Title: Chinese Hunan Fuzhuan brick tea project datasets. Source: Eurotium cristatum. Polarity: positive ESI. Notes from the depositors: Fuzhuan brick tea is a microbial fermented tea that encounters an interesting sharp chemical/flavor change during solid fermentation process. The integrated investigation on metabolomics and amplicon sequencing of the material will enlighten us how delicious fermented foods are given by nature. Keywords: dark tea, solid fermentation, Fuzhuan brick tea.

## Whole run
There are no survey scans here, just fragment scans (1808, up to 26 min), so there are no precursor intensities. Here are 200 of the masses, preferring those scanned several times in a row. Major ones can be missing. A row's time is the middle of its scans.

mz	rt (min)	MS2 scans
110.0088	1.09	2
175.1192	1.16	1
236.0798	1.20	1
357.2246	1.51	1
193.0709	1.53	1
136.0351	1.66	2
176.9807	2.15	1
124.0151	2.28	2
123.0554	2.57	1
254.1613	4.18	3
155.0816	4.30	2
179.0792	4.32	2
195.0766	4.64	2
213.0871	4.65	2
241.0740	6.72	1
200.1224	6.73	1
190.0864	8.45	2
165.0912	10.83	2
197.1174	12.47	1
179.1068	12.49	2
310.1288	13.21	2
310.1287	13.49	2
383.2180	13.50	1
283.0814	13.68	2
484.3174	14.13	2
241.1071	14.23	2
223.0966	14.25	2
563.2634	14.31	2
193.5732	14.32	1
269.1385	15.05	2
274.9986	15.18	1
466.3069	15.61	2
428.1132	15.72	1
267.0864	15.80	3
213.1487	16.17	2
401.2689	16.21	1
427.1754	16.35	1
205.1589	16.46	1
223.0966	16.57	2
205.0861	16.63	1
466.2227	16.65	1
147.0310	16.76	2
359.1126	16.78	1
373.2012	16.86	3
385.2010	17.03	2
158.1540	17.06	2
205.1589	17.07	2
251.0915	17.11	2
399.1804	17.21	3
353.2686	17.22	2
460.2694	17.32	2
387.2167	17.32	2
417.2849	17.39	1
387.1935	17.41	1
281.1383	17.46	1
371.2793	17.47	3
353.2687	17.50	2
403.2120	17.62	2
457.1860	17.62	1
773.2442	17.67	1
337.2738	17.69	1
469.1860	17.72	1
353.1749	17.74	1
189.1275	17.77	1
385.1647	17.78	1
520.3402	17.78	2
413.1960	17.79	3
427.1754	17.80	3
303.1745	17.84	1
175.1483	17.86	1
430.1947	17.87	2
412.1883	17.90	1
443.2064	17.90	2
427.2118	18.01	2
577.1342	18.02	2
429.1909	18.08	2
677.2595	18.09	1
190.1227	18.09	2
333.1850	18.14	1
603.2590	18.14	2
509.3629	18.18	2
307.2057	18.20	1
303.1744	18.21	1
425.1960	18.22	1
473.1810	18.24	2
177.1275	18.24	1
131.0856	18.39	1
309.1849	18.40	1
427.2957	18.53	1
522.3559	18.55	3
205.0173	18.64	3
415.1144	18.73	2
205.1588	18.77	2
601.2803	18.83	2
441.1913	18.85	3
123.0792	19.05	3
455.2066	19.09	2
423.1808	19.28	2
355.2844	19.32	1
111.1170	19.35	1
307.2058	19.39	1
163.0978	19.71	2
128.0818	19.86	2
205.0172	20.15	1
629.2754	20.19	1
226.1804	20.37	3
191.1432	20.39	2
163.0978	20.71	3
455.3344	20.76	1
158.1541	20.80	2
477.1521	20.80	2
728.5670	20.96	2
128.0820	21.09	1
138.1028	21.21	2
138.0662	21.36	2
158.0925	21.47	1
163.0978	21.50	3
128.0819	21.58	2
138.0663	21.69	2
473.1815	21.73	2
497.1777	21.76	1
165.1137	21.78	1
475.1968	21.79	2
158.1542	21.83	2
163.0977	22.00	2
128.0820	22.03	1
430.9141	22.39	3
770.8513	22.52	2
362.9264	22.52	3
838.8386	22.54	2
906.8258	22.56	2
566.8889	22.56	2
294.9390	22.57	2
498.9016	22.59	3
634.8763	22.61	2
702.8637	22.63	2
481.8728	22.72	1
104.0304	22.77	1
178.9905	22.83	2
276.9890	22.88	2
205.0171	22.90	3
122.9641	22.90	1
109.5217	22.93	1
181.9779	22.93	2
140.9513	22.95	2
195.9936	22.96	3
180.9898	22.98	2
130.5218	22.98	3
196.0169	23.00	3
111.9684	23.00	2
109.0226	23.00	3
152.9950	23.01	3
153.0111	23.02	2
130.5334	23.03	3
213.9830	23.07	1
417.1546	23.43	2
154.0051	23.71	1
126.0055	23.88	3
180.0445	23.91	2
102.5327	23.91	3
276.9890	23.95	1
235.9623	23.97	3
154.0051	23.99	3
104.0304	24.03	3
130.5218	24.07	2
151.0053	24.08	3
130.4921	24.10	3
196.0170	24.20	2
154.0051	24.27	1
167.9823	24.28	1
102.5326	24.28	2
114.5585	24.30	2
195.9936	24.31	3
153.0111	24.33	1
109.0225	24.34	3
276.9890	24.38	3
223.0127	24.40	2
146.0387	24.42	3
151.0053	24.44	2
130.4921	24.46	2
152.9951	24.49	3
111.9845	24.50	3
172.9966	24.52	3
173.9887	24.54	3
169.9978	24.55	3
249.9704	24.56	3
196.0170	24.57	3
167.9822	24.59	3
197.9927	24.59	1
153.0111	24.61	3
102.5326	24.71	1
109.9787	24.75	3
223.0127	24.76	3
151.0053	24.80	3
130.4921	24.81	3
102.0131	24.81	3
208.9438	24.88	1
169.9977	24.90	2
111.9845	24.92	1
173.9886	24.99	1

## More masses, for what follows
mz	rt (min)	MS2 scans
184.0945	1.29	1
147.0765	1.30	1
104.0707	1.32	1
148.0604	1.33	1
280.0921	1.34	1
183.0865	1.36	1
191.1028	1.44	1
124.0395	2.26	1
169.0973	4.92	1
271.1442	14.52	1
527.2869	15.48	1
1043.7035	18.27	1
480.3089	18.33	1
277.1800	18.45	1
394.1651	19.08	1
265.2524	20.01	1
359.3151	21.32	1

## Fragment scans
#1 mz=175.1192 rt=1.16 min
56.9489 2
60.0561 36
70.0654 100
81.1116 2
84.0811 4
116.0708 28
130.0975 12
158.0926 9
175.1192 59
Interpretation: Neutral formula C6H14N4O2 ([M+H]+); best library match Arginine, SMILES N=C(N)NCCCC(N)C(=O)O. Belongs to Organic acids and derivatives > Carboxylic acids and derivatives.
Peak formulas, by exact mass: 175.1192: C6H15N4O2+ (precursor); 158.0926: C6H12N3O2+ (loss of NH3); 130.0975: C5H12N3O+ (loss of CH3NO); 116.0708: C5H10NO2+ (piece *CCCC(N)C(=O)O); 70.0654: C4H8N+

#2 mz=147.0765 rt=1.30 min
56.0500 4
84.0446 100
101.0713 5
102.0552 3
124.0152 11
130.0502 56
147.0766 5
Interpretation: C5H10N2O3, seen as [M+H]+. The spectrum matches Glutamine, O=C(O)C(N)CCC(=N)O (MSI level 2). Compound class: Organic acids and derivatives / Carboxylic acids and derivatives.
Peak formulas, by exact mass: 147.0766: C5H11N2O3+ (precursor); 130.0502: C5H8NO3+ (loss of NH3); 102.0552: C4H8NO2+ (loss of CH3NO); 101.0713: C4H9N2O+ (loss of CH2O2); 84.0446: C4H6NO+ (loss of CH5NO2); 56.0500: C3H6N+ (loss of C2H5NO3)

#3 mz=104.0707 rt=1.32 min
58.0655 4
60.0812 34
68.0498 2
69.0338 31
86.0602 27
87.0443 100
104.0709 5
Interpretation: [M+H]+ of gamma-Aminobutyric acid (C4H9NO2); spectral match. NCCCC(=O)O. Belongs to Carboxylic acids and derivatives.
Peak formulas, by exact mass: 104.0709: C4H10NO2+ (precursor); 87.0443: C4H7O2+ (loss of NH3); 86.0602: C4H8NO+ (loss of H2O); 69.0338: C4H5O+ (loss of H2O + NH3); 68.0498: C4H6N+ (loss of 2 H2O); 60.0812: C3H10N+ (loss of CO2)

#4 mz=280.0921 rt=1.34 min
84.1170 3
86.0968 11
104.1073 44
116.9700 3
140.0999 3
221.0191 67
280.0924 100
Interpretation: C8H20NO6P, seen as [M+Na]+; assigned to Glycero-3-phosphocholine, C[N+](C)(C)CCOP(=O)([O-])OCC(O)CO. Estimated probability 0.98. Class: Glycerophospholipids.
Structure candidates for C8H20NO6P [M+Na]+, most likely first: Glycero-3-phosphocholine, C[N+](C)(C)CCOP(=O)([O-])OCC(O)CO: 0.98; something else: 0.02
Peak formulas, by exact mass: 280.0924: C8H20NNaO6P+ (precursor); 221.0191: C5H11NaO6P+ (piece *CCOP(=O)([O-])OCC(O)CO); 104.1073: C5H14NO+ choline; 86.0968: C5H12N+

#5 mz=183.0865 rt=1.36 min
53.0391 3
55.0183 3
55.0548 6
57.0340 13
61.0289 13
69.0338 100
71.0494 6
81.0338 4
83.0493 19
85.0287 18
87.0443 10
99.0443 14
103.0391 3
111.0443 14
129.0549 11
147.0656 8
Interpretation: Level 3: C6H14O6 | [M+H]+ | Mannitol or isomer | OCC(O)C(O)C(O)C(O)CO. Compound class: Organic oxygen compounds > Organooxygen compounds.
Peak formulas, by exact mass: 147.0656: C6H11O4+ (loss of 2 H2O); 129.0549: C6H9O3+ (loss of 3 H2O); 111.0443: C6H7O2+; 103.0391: C4H7O3+; 99.0443: C5H7O2+; 87.0443: C4H7O2+; 85.0287: C4H5O2+; 83.0493: C5H7O+; 81.0338: C5H5O+; 71.0494: C4H7O+; 69.0338: C4H5O+; 61.0289: C2H5O2+; 57.0340: C3H5O+; 55.0548: C4H7+; 55.0183: C3H3O+; 53.0391: C4H5+

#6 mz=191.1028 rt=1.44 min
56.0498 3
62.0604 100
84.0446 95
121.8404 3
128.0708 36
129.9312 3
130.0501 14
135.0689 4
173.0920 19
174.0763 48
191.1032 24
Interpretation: [M+H]+ of C7H14N2O4; best candidate, uncertain: n5-(2-hydroxyethyl)-l-glutamine, NC(CCC(=O)NCCO)C(=O)O. Estimated probability 0.64. Class: Carboxylic acids and derivatives.
Structure candidates for C7H14N2O4 [M+H]+, most likely first: n5-(2-hydroxyethyl)-l-glutamine, NC(CCC(=O)NCCO)C(=O)O: 0.64; 2-amino-5-(2-aminoethoxy)-5-oxopentanoic acid, NCCOC(=O)CCC(N)C(=O)O: 0.12; something else: 0.24
Peak formulas, by exact mass: 191.1032: C7H15N2O4+ (precursor); 174.0763: C7H12NO4+ (loss of NH3); 173.0920: C7H13N2O3+ (loss of H2O); 130.0501: C5H8NO3+ (loss of C2H7NO); 128.0708: C6H10NO2+ (loss of CH5NO2); 84.0446: C4H6NO+; 62.0604: C2H8NO+

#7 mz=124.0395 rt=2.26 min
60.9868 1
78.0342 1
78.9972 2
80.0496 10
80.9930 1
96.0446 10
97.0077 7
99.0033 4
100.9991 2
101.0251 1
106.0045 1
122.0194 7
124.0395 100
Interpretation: Likely nicotinic acid, O=C(O)c1cccnc1 (C6H5NO2, [M+H]+).

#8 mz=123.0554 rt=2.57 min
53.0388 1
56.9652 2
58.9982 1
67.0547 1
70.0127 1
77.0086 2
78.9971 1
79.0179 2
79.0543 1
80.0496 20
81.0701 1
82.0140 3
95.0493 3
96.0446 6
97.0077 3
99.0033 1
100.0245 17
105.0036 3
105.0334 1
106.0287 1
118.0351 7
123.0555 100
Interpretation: Likely Nicotinamide, NC(=O)c1cccnc1 (C6H6N2O, [M+H]+).

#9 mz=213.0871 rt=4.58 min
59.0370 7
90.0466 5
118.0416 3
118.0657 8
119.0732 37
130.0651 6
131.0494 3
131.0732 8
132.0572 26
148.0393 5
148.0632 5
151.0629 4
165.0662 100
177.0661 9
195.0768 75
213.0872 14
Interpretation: Level 2: C9H12N2O4 | [M+H]+ | NC(CO)C(O)c1ccc([N+](=O)[O-])cc1. Belongs to Benzene and substituted derivatives.
Peak formulas, by exact mass: 213.0872: C9H13N2O4+ (precursor); 195.0768: C9H11N2O3+ (loss of H2O); 177.0661: C9H9N2O2+ (loss of 2 H2O); 165.0662: C8H9N2O2+ (loss of CH4O2); 148.0393: C8H6NO2+; 119.0732: C8H9N+•; 118.0657: C8H8N+ (loss of CH5NO4)

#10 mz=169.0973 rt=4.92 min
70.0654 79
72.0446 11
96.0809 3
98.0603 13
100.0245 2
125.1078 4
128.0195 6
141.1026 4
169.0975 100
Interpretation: Likely Cyclo(-Ala-Pro), CC1N=C(O)C2CCCN2C1=O (C8H12N2O2, [M+H]+). Estimated probability 0.70. Class: Carboxylic acids and derivatives.
Structure candidates for C8H12N2O2 [M+H]+, most likely first: Cyclo(-Ala-Pro), CC1N=C(O)C2CCCN2C1=O: 0.70; something else: 0.30
Peak formulas, by exact mass: 169.0975: C8H13N2O2+ (precursor); 141.1026: C7H13N2O+ (loss of CO); 125.1078: C7H13N2+ (loss of CO2); 98.0603: C5H8NO+ (loss of C3H5NO); 72.0446: C3H6NO+ (loss of C5H7NO); 70.0654: C4H8N+ pyrrolinium (proline/pyrrolidine immonium)

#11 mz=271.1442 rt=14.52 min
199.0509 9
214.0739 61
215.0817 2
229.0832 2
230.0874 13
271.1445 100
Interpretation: Likely Quinolactacin A, CCC(C)C1N=C(O)c2c1n(C)c1ccccc1c2=O (C16H18N2O2, [M+H]+). Estimated probability 0.86. Class: Quinolines and derivatives.
Structure candidates for C16H18N2O2 [M+H]+, most likely first: Quinolactacin A, CCC(C)C1N=C(O)c2c1n(C)c1ccccc1c2=O: 0.86; Quinolactacin E, CC(C)CC1NC(=O)c2c1n(C)c1ccccc1c2=O: 0.03; something else: 0.11
Peak formulas, by exact mass: 271.1445: C16H19N2O2+ (precursor); 214.0739: C12H10N2O2+•; 199.0509: C11H7N2O2+ (loss of C5H12)

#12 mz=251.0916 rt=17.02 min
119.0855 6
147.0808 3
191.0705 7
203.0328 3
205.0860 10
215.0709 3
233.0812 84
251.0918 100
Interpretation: C13H14O5, seen as [M+H]+; assigned to Citrinin, CC1=C2C(=COC(C)C2C)C(=O)C(C(=O)O)=C1O. Estimated probability 0.97. Class: Benzopyrans.
Structure candidates for C13H14O5 [M+H]+, most likely first: Citrinin, CC1=C2C(=COC(C)C2C)C(=O)C(C(=O)O)=C1O: 0.97; something else: 0.03
Peak formulas, by exact mass: 251.0918: C13H15O5+ (precursor); 233.0812: C13H13O4+ (loss of H2O); 205.0860: C12H13O3+ (loss of CH2O2); 191.0705: C11H11O3+ (loss of C2H4O2); 119.0855: C9H11+

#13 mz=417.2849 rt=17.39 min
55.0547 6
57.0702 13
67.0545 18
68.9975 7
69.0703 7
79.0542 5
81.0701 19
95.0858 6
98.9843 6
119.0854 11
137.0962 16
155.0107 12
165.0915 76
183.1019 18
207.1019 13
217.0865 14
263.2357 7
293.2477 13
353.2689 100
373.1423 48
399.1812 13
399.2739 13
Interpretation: [M+H]+ of C22H40O7; probably Agaric Acid, CCCCCCCCCCCCCCCCC(C(=O)O)C(O)(CC(=O)O)C(=O)O or a near isomer. Estimated probability 0.78.
Peak formulas, by exact mass: 399.2739: C22H39O6+ (loss of H2O); 353.2689: C21H37O4+ (loss of CH2O2 + H2O); 293.2477: C19H33O2+; 217.0865: C13H13O3+; 207.1019: C12H15O3+; 183.1019: C10H15O3+; 165.0915: C10H13O2+; 137.0962: C9H13O+; 119.0854: C9H11+; 95.0858: C7H11+; 81.0701: C6H9+; 79.0542: C6H7+; 69.0703: C5H9+; 68.9975: C3HO2+; 67.0545: C5H7+; 57.0702: C4H9+; 55.0547: C4H7+

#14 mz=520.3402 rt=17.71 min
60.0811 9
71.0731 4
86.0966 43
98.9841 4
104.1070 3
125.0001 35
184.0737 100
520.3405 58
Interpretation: [M+H]+ of LPC 18:2, C26H50NO7P (rule-based lipid annotation).
Peak formulas, by exact mass: 520.3405: C26H51NO7P+ (precursor); 184.0737: C5H15NO4P+; 125.0001: C2H6O4P+; 98.9841: H4O4P+; 86.0966: C5H12N+; 60.0811: C3H10N+

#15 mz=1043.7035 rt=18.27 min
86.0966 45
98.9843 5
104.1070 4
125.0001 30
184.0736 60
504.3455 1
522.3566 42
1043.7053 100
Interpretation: Probably LPC 18:1, C26H52NO7P, as [2M+H]+. This ion alone may not settle the call. Estimated probability 0.89.
Peak formulas, by exact mass: 1043.7053: C52H105N2O14P2+ (precursor); 184.0736: C5H15NO4P+; 125.0001: C2H6O4P+; 104.1070: C5H14NO+; 98.9843: H4O4P+; 86.0966: C5H12N+

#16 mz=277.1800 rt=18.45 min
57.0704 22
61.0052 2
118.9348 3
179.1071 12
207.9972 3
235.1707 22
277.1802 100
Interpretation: Tentatively (2,6-ditert-butyl-4-formylphenyl) acetate, CC(=O)Oc1c(C(C)(C)C)cc(C=O)cc1C(C)(C)C or a related isomer (C17H24O3, [M+H]+). Estimated probability 0.50.
Structure candidates for C17H24O3 [M+H]+, most likely first: (2,6-ditert-butyl-4-formylphenyl) acetate, CC(=O)Oc1c(C(C)(C)C)cc(C=O)cc1C(C)(C)C: 0.21; (2,4-ditert-butyl-6-formylphenyl) acetate, CC(=O)Oc1c(C=O)cc(C(C)(C)C)cc1C(C)(C)C: 0.05; (3,6-ditert-butyl-2-formylphenyl) acetate, CC(=O)Oc1c(C(C)(C)C)ccc(C(C)(C)C)c1C=O: 0.03; CC(=O)OC=C1C=C(C(C)(C)C)C(=O)C(C(C)(C)C)=C1: 0.03; something else: 0.68
Peak formulas, by exact mass: 277.1802: C17H25O3+ (precursor); 235.1707: C15H23O2+ (loss of C2H2O); 179.1071: C11H15O2+ (loss of C6H10O); 57.0704: C4H9+

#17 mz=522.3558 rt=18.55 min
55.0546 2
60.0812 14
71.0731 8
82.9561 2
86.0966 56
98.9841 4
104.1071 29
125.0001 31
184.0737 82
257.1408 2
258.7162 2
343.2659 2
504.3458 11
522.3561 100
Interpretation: Level 3: LPC 18:1 | C26H52NO7P | [M+H]+.
Peak formulas, by exact mass: 522.3561: C26H53NO7P+ (precursor); 504.3458: C26H51NO6P+ (loss of H2O); 184.0737: C5H15NO4P+; 125.0001: C2H6O4P+; 104.1071: C5H14NO+; 98.9841: H4O4P+; 86.0966: C5H12N+; 60.0812: C3H10N+

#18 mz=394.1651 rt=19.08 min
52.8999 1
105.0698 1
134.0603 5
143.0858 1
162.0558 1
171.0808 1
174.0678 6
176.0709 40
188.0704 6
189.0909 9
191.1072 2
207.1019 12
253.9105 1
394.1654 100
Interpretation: [M+H]+ of C23H23NO5; best candidate, uncertain: CC1=C2C(=COC(C)C2C)C(=O)C(Cc2c(O)c3ccccc3n(C)c2=O)=C1O. Estimated probability 0.51. Class: Quinolines and derivatives.
Structure candidates for C23H23NO5 [M+H]+, most likely first: CC1=C2C(=COC(C)C2C)C(=O)C(Cc2c(O)c3ccccc3n(C)c2=O)=C1O: 0.51; something else: 0.49
Peak formulas, by exact mass: 394.1654: C23H24NO5+ (precursor); 207.1019: C12H15O3+; 191.1072: C12H15O2+; 189.0909: C12H13O2+; 188.0704: C11H10NO2+; 176.0709: C10H10NO2+; 174.0678: C11H10O2+•; 134.0603: C8H8NO+

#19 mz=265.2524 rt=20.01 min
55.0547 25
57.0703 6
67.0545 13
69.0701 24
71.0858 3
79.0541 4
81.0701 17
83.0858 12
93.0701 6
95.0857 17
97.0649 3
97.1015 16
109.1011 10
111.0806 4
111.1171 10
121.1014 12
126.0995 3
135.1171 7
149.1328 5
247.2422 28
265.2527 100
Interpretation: FA 18:1, C18H34O2, [M+H-H2O]+ (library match). (fatty acid).
Peak formulas, by exact mass: 265.2527: C18H33O+ (precursor); 247.2422: C18H31+ (loss of H2O); 149.1328: C11H17+; 135.1171: C10H15+; 121.1014: C9H13+; 111.1171: C8H15+; 111.0806: C7H11O+; 109.1011: C8H13+; 97.1015: C7H13+; 97.0649: C6H9O+; 95.0857: C7H11+; 93.0701: C7H9+; 83.0858: C6H11+; 81.0701: C6H9+; 79.0541: C6H7+; 71.0858: C5H11+; 69.0701: C5H9+; 67.0545: C5H7+; 57.0703: C4H9+; 55.0547: C4H7+

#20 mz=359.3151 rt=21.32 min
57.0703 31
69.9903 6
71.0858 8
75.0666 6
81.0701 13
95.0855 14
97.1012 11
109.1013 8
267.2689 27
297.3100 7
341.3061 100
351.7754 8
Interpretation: Probably MG 18:0, C21H42O4, as [M+H]+. Estimated probability 0.73.
Peak formulas, by exact mass: 341.3061: C21H41O3+ (loss of H2O); 267.2689: C18H35O+ (loss of C3H8O3); 109.1013: C8H13+; 97.1012: C7H13+; 95.0855: C7H11+; 81.0701: C6H9+; 71.0858: C5H11+; 57.0703: C4H9+

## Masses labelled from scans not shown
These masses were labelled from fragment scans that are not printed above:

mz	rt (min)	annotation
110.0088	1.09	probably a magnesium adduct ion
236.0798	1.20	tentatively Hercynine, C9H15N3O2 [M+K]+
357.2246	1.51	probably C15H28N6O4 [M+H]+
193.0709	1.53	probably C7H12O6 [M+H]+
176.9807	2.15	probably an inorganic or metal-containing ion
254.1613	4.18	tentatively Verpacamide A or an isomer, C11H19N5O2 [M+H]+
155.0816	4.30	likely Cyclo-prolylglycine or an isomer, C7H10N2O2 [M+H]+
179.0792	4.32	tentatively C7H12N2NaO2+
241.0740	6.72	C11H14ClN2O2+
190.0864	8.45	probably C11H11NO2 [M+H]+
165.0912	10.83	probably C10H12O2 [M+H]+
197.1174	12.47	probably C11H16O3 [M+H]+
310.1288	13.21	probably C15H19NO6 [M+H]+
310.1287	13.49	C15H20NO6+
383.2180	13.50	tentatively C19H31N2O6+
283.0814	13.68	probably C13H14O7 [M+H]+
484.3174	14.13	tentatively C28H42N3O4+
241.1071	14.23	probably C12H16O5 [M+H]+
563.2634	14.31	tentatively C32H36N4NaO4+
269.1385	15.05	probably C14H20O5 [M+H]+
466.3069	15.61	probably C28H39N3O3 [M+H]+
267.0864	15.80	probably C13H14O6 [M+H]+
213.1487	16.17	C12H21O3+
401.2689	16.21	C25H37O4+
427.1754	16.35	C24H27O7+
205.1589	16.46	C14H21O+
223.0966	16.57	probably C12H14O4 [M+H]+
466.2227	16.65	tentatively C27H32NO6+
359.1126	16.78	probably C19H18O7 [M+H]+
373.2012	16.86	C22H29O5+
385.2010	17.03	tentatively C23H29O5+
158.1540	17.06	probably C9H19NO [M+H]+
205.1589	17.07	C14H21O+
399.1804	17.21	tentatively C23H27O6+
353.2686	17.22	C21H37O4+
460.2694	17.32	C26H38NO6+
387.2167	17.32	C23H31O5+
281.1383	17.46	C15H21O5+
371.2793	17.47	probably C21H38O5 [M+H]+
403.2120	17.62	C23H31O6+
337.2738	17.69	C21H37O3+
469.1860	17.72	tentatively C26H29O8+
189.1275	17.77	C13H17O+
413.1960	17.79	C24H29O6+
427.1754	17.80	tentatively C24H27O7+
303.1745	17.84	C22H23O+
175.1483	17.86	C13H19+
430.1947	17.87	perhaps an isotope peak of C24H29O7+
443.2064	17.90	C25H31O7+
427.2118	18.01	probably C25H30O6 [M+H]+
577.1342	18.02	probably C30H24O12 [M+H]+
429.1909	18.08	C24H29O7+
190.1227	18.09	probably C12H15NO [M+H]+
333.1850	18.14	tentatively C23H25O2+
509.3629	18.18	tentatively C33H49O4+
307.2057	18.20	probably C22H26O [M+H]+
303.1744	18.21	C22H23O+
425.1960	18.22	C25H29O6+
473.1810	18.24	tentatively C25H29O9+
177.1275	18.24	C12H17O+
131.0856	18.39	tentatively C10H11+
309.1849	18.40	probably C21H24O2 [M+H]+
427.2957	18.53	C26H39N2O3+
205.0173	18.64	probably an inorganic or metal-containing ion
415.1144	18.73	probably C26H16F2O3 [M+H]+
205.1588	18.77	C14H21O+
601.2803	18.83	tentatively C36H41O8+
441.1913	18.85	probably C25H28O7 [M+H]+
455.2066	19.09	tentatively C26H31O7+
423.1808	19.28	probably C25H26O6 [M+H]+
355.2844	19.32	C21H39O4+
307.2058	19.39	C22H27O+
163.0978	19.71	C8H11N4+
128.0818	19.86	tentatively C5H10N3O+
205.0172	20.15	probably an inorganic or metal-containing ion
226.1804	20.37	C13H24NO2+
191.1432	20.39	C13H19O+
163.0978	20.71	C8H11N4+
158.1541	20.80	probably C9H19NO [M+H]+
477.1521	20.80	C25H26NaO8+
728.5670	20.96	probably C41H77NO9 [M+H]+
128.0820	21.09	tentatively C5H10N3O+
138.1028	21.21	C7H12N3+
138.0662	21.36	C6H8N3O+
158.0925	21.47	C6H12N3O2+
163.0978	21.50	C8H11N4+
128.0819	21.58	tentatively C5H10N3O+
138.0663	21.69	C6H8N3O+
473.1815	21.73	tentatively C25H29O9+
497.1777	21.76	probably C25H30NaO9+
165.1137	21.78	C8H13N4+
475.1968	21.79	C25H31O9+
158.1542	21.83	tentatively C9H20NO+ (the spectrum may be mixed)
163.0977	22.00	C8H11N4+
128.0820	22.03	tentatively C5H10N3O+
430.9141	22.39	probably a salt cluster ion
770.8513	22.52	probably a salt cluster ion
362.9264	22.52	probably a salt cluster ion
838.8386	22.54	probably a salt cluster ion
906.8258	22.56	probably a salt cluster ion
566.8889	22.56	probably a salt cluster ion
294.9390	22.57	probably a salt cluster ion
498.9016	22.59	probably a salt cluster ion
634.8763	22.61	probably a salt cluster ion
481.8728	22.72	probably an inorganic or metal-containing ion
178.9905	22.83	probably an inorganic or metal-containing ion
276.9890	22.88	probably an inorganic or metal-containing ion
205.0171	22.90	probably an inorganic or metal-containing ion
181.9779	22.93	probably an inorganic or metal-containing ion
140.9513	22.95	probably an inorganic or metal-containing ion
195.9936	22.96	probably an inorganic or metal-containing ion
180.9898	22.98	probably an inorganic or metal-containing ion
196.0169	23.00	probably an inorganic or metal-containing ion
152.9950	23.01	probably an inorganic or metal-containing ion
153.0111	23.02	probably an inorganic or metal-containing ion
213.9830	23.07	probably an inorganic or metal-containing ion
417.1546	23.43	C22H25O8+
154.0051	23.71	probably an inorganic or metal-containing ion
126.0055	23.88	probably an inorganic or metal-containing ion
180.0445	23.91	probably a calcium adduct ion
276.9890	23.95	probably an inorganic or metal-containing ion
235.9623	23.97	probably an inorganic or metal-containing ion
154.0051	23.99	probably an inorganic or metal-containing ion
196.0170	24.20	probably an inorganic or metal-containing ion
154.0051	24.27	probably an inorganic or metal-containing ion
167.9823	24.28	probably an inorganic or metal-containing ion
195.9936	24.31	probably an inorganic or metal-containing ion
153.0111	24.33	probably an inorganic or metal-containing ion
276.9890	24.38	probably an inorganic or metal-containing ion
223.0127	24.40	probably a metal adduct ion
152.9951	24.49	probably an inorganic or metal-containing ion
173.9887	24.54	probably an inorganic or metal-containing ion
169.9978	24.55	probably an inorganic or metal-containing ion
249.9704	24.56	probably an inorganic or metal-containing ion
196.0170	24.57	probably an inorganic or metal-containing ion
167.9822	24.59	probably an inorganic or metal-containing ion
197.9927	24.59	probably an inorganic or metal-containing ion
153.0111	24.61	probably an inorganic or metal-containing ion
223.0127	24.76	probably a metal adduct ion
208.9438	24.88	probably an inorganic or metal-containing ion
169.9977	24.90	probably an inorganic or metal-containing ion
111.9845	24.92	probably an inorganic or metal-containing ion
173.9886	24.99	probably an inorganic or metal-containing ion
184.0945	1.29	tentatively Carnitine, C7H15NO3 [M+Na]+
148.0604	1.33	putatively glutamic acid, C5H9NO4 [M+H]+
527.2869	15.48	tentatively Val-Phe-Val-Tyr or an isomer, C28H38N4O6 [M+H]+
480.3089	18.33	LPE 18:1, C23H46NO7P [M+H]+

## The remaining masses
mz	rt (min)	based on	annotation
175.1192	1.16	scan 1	putatively Arginine, C6H14N4O2 [M+H]+
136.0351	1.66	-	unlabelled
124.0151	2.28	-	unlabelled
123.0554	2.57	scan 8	likely Nicotinamide, C6H6N2O [M+H]+
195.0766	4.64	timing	probably [M+H-H2O]+ of the molecule that gives 213.0871 (putatively NC(CO)C(O)c1ccc([N+](=O)[O-])cc1)
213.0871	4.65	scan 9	putatively NC(CO)C(O)c1ccc([N+](=O)[O-])cc1, C9H12N2O4 [M+H]+
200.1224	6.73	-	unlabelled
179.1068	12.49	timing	probably [M+H-H2O]+ of the molecule that gives 197.1174 (C11H16O3)
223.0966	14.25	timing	probably [M+H-H2O]+ of the molecule that gives 241.1071 (C12H16O5)
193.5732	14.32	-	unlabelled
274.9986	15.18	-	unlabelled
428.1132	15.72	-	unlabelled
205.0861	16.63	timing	probably [M+H-H2O]+ of the molecule that gives 223.0966 (C12H14O4)
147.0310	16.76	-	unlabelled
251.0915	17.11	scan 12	Citrinin, C13H14O5 [M+H]+
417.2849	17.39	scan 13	likely Agaric Acid or an isomer, C22H40O7 [M+H]+
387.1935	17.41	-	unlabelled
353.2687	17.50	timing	probably [M+H-H2O]+ of the molecule that gives 371.2793 (C21H38O5)
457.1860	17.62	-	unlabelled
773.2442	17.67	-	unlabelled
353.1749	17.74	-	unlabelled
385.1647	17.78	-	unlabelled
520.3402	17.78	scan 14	LPC 18:2, C26H50NO7P [M+H]+
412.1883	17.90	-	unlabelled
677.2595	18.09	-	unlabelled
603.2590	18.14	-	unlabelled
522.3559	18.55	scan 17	LPC 18:1, C26H52NO7P [M+H]+
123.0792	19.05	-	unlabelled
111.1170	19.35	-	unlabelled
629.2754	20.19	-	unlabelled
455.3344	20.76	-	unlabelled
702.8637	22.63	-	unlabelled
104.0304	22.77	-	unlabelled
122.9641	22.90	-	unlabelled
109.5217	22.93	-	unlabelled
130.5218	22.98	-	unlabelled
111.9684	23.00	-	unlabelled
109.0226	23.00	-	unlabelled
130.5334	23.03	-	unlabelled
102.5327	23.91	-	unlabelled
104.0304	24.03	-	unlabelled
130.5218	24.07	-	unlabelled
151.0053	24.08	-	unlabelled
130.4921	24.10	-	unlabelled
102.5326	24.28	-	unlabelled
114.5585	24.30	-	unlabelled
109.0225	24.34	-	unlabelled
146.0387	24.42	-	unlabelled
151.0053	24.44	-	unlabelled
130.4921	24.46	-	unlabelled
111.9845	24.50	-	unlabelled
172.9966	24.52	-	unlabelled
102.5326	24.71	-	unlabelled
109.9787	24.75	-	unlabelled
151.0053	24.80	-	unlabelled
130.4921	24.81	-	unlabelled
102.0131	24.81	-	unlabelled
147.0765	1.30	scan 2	putatively Glutamine, C5H10N2O3 [M+H]+
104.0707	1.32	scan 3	putatively gamma-Aminobutyric acid, C4H9NO2 [M+H]+
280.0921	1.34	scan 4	Glycero-3-phosphocholine, C8H20NO6P [M+Na]+
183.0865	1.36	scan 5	tentatively Mannitol or an isomer, C6H14O6 [M+H]+
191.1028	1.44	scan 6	tentatively n5-(2-hydroxyethyl)-l-glutamine, C7H14N2O4 [M+H]+
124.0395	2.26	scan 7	likely nicotinic acid, C6H5NO2 [M+H]+
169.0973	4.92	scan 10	likely Cyclo(-Ala-Pro), C8H12N2O2 [M+H]+
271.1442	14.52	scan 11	likely Quinolactacin A, C16H18N2O2 [M+H]+
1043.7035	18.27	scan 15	likely LPC 18:1, C26H52NO7P [2M+H]+
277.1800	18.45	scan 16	tentatively (2,6-ditert-butyl-4-formylphenyl) acetate or an isomer, C17H24O3 [M+H]+, usually a lab contaminant
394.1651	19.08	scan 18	tentatively CC1=C2C(=COC(C)C2C)C(=O)C(Cc2c(O)c3ccccc3n(C)c2=O)=C1O, C23H23NO5 [M+H]+
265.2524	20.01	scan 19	putatively FA 18:1, C18H34O2 [M+H-H2O]+
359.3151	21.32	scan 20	likely MG 18:0, C21H42O4 [M+H]+

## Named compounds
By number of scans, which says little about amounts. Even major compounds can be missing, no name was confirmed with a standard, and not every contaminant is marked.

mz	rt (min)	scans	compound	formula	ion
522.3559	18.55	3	LPC 18:1	C26H52NO7P	[M+H]+
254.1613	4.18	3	tentatively Verpacamide A or an isomer	C11H19N5O2	[M+H]+
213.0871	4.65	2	putatively NC(CO)C(O)c1ccc([N+](=O)[O-])cc1	C9H12N2O4	[M+H]+
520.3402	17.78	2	LPC 18:2	C26H50NO7P	[M+H]+
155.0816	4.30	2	likely Cyclo-prolylglycine or an isomer	C7H10N2O2	[M+H]+
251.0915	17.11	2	Citrinin	C13H14O5	[M+H]+
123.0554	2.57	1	likely Nicotinamide	C6H6N2O	[M+H]+
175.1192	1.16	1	putatively Arginine	C6H14N4O2	[M+H]+
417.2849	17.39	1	likely Agaric Acid or an isomer	C22H40O7	[M+H]+
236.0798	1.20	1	tentatively Hercynine	C9H15N3O2	[M+K]+
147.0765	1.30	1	putatively Glutamine	C5H10N2O3	[M+H]+
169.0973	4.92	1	likely Cyclo(-Ala-Pro)	C8H12N2O2	[M+H]+
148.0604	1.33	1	putatively glutamic acid	C5H9NO4	[M+H]+
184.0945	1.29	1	tentatively Carnitine	C7H15NO3	[M+Na]+
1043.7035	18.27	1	likely LPC 18:1	C26H52NO7P	[2M+H]+
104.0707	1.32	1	putatively gamma-Aminobutyric acid	C4H9NO2	[M+H]+
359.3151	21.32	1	likely MG 18:0	C21H42O4	[M+H]+
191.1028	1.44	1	tentatively n5-(2-hydroxyethyl)-l-glutamine	C7H14N2O4	[M+H]+
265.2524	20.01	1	putatively FA 18:1	C18H34O2	[M+H-H2O]+
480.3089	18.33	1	LPE 18:1	C23H46NO7P	[M+H]+
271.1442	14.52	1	likely Quinolactacin A	C16H18N2O2	[M+H]+
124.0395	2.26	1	likely nicotinic acid	C6H5NO2	[M+H]+
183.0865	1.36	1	tentatively Mannitol or an isomer	C6H14O6	[M+H]+
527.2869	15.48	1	tentatively Val-Phe-Val-Tyr or an isomer	C28H38N4O6	[M+H]+
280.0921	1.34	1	Glycero-3-phosphocholine	C8H20NO6P	[M+Na]+
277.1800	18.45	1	tentatively (2,6-ditert-butyl-4-formylphenyl) acetate or an isomer, usually a lab contaminant	C17H24O3	[M+H]+
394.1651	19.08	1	tentatively CC1=C2C(=COC(C)C2C)C(=O)C(Cc2c(O)c3ccccc3n(C)c2=O)=C1O	C23H23NO5	[M+H]+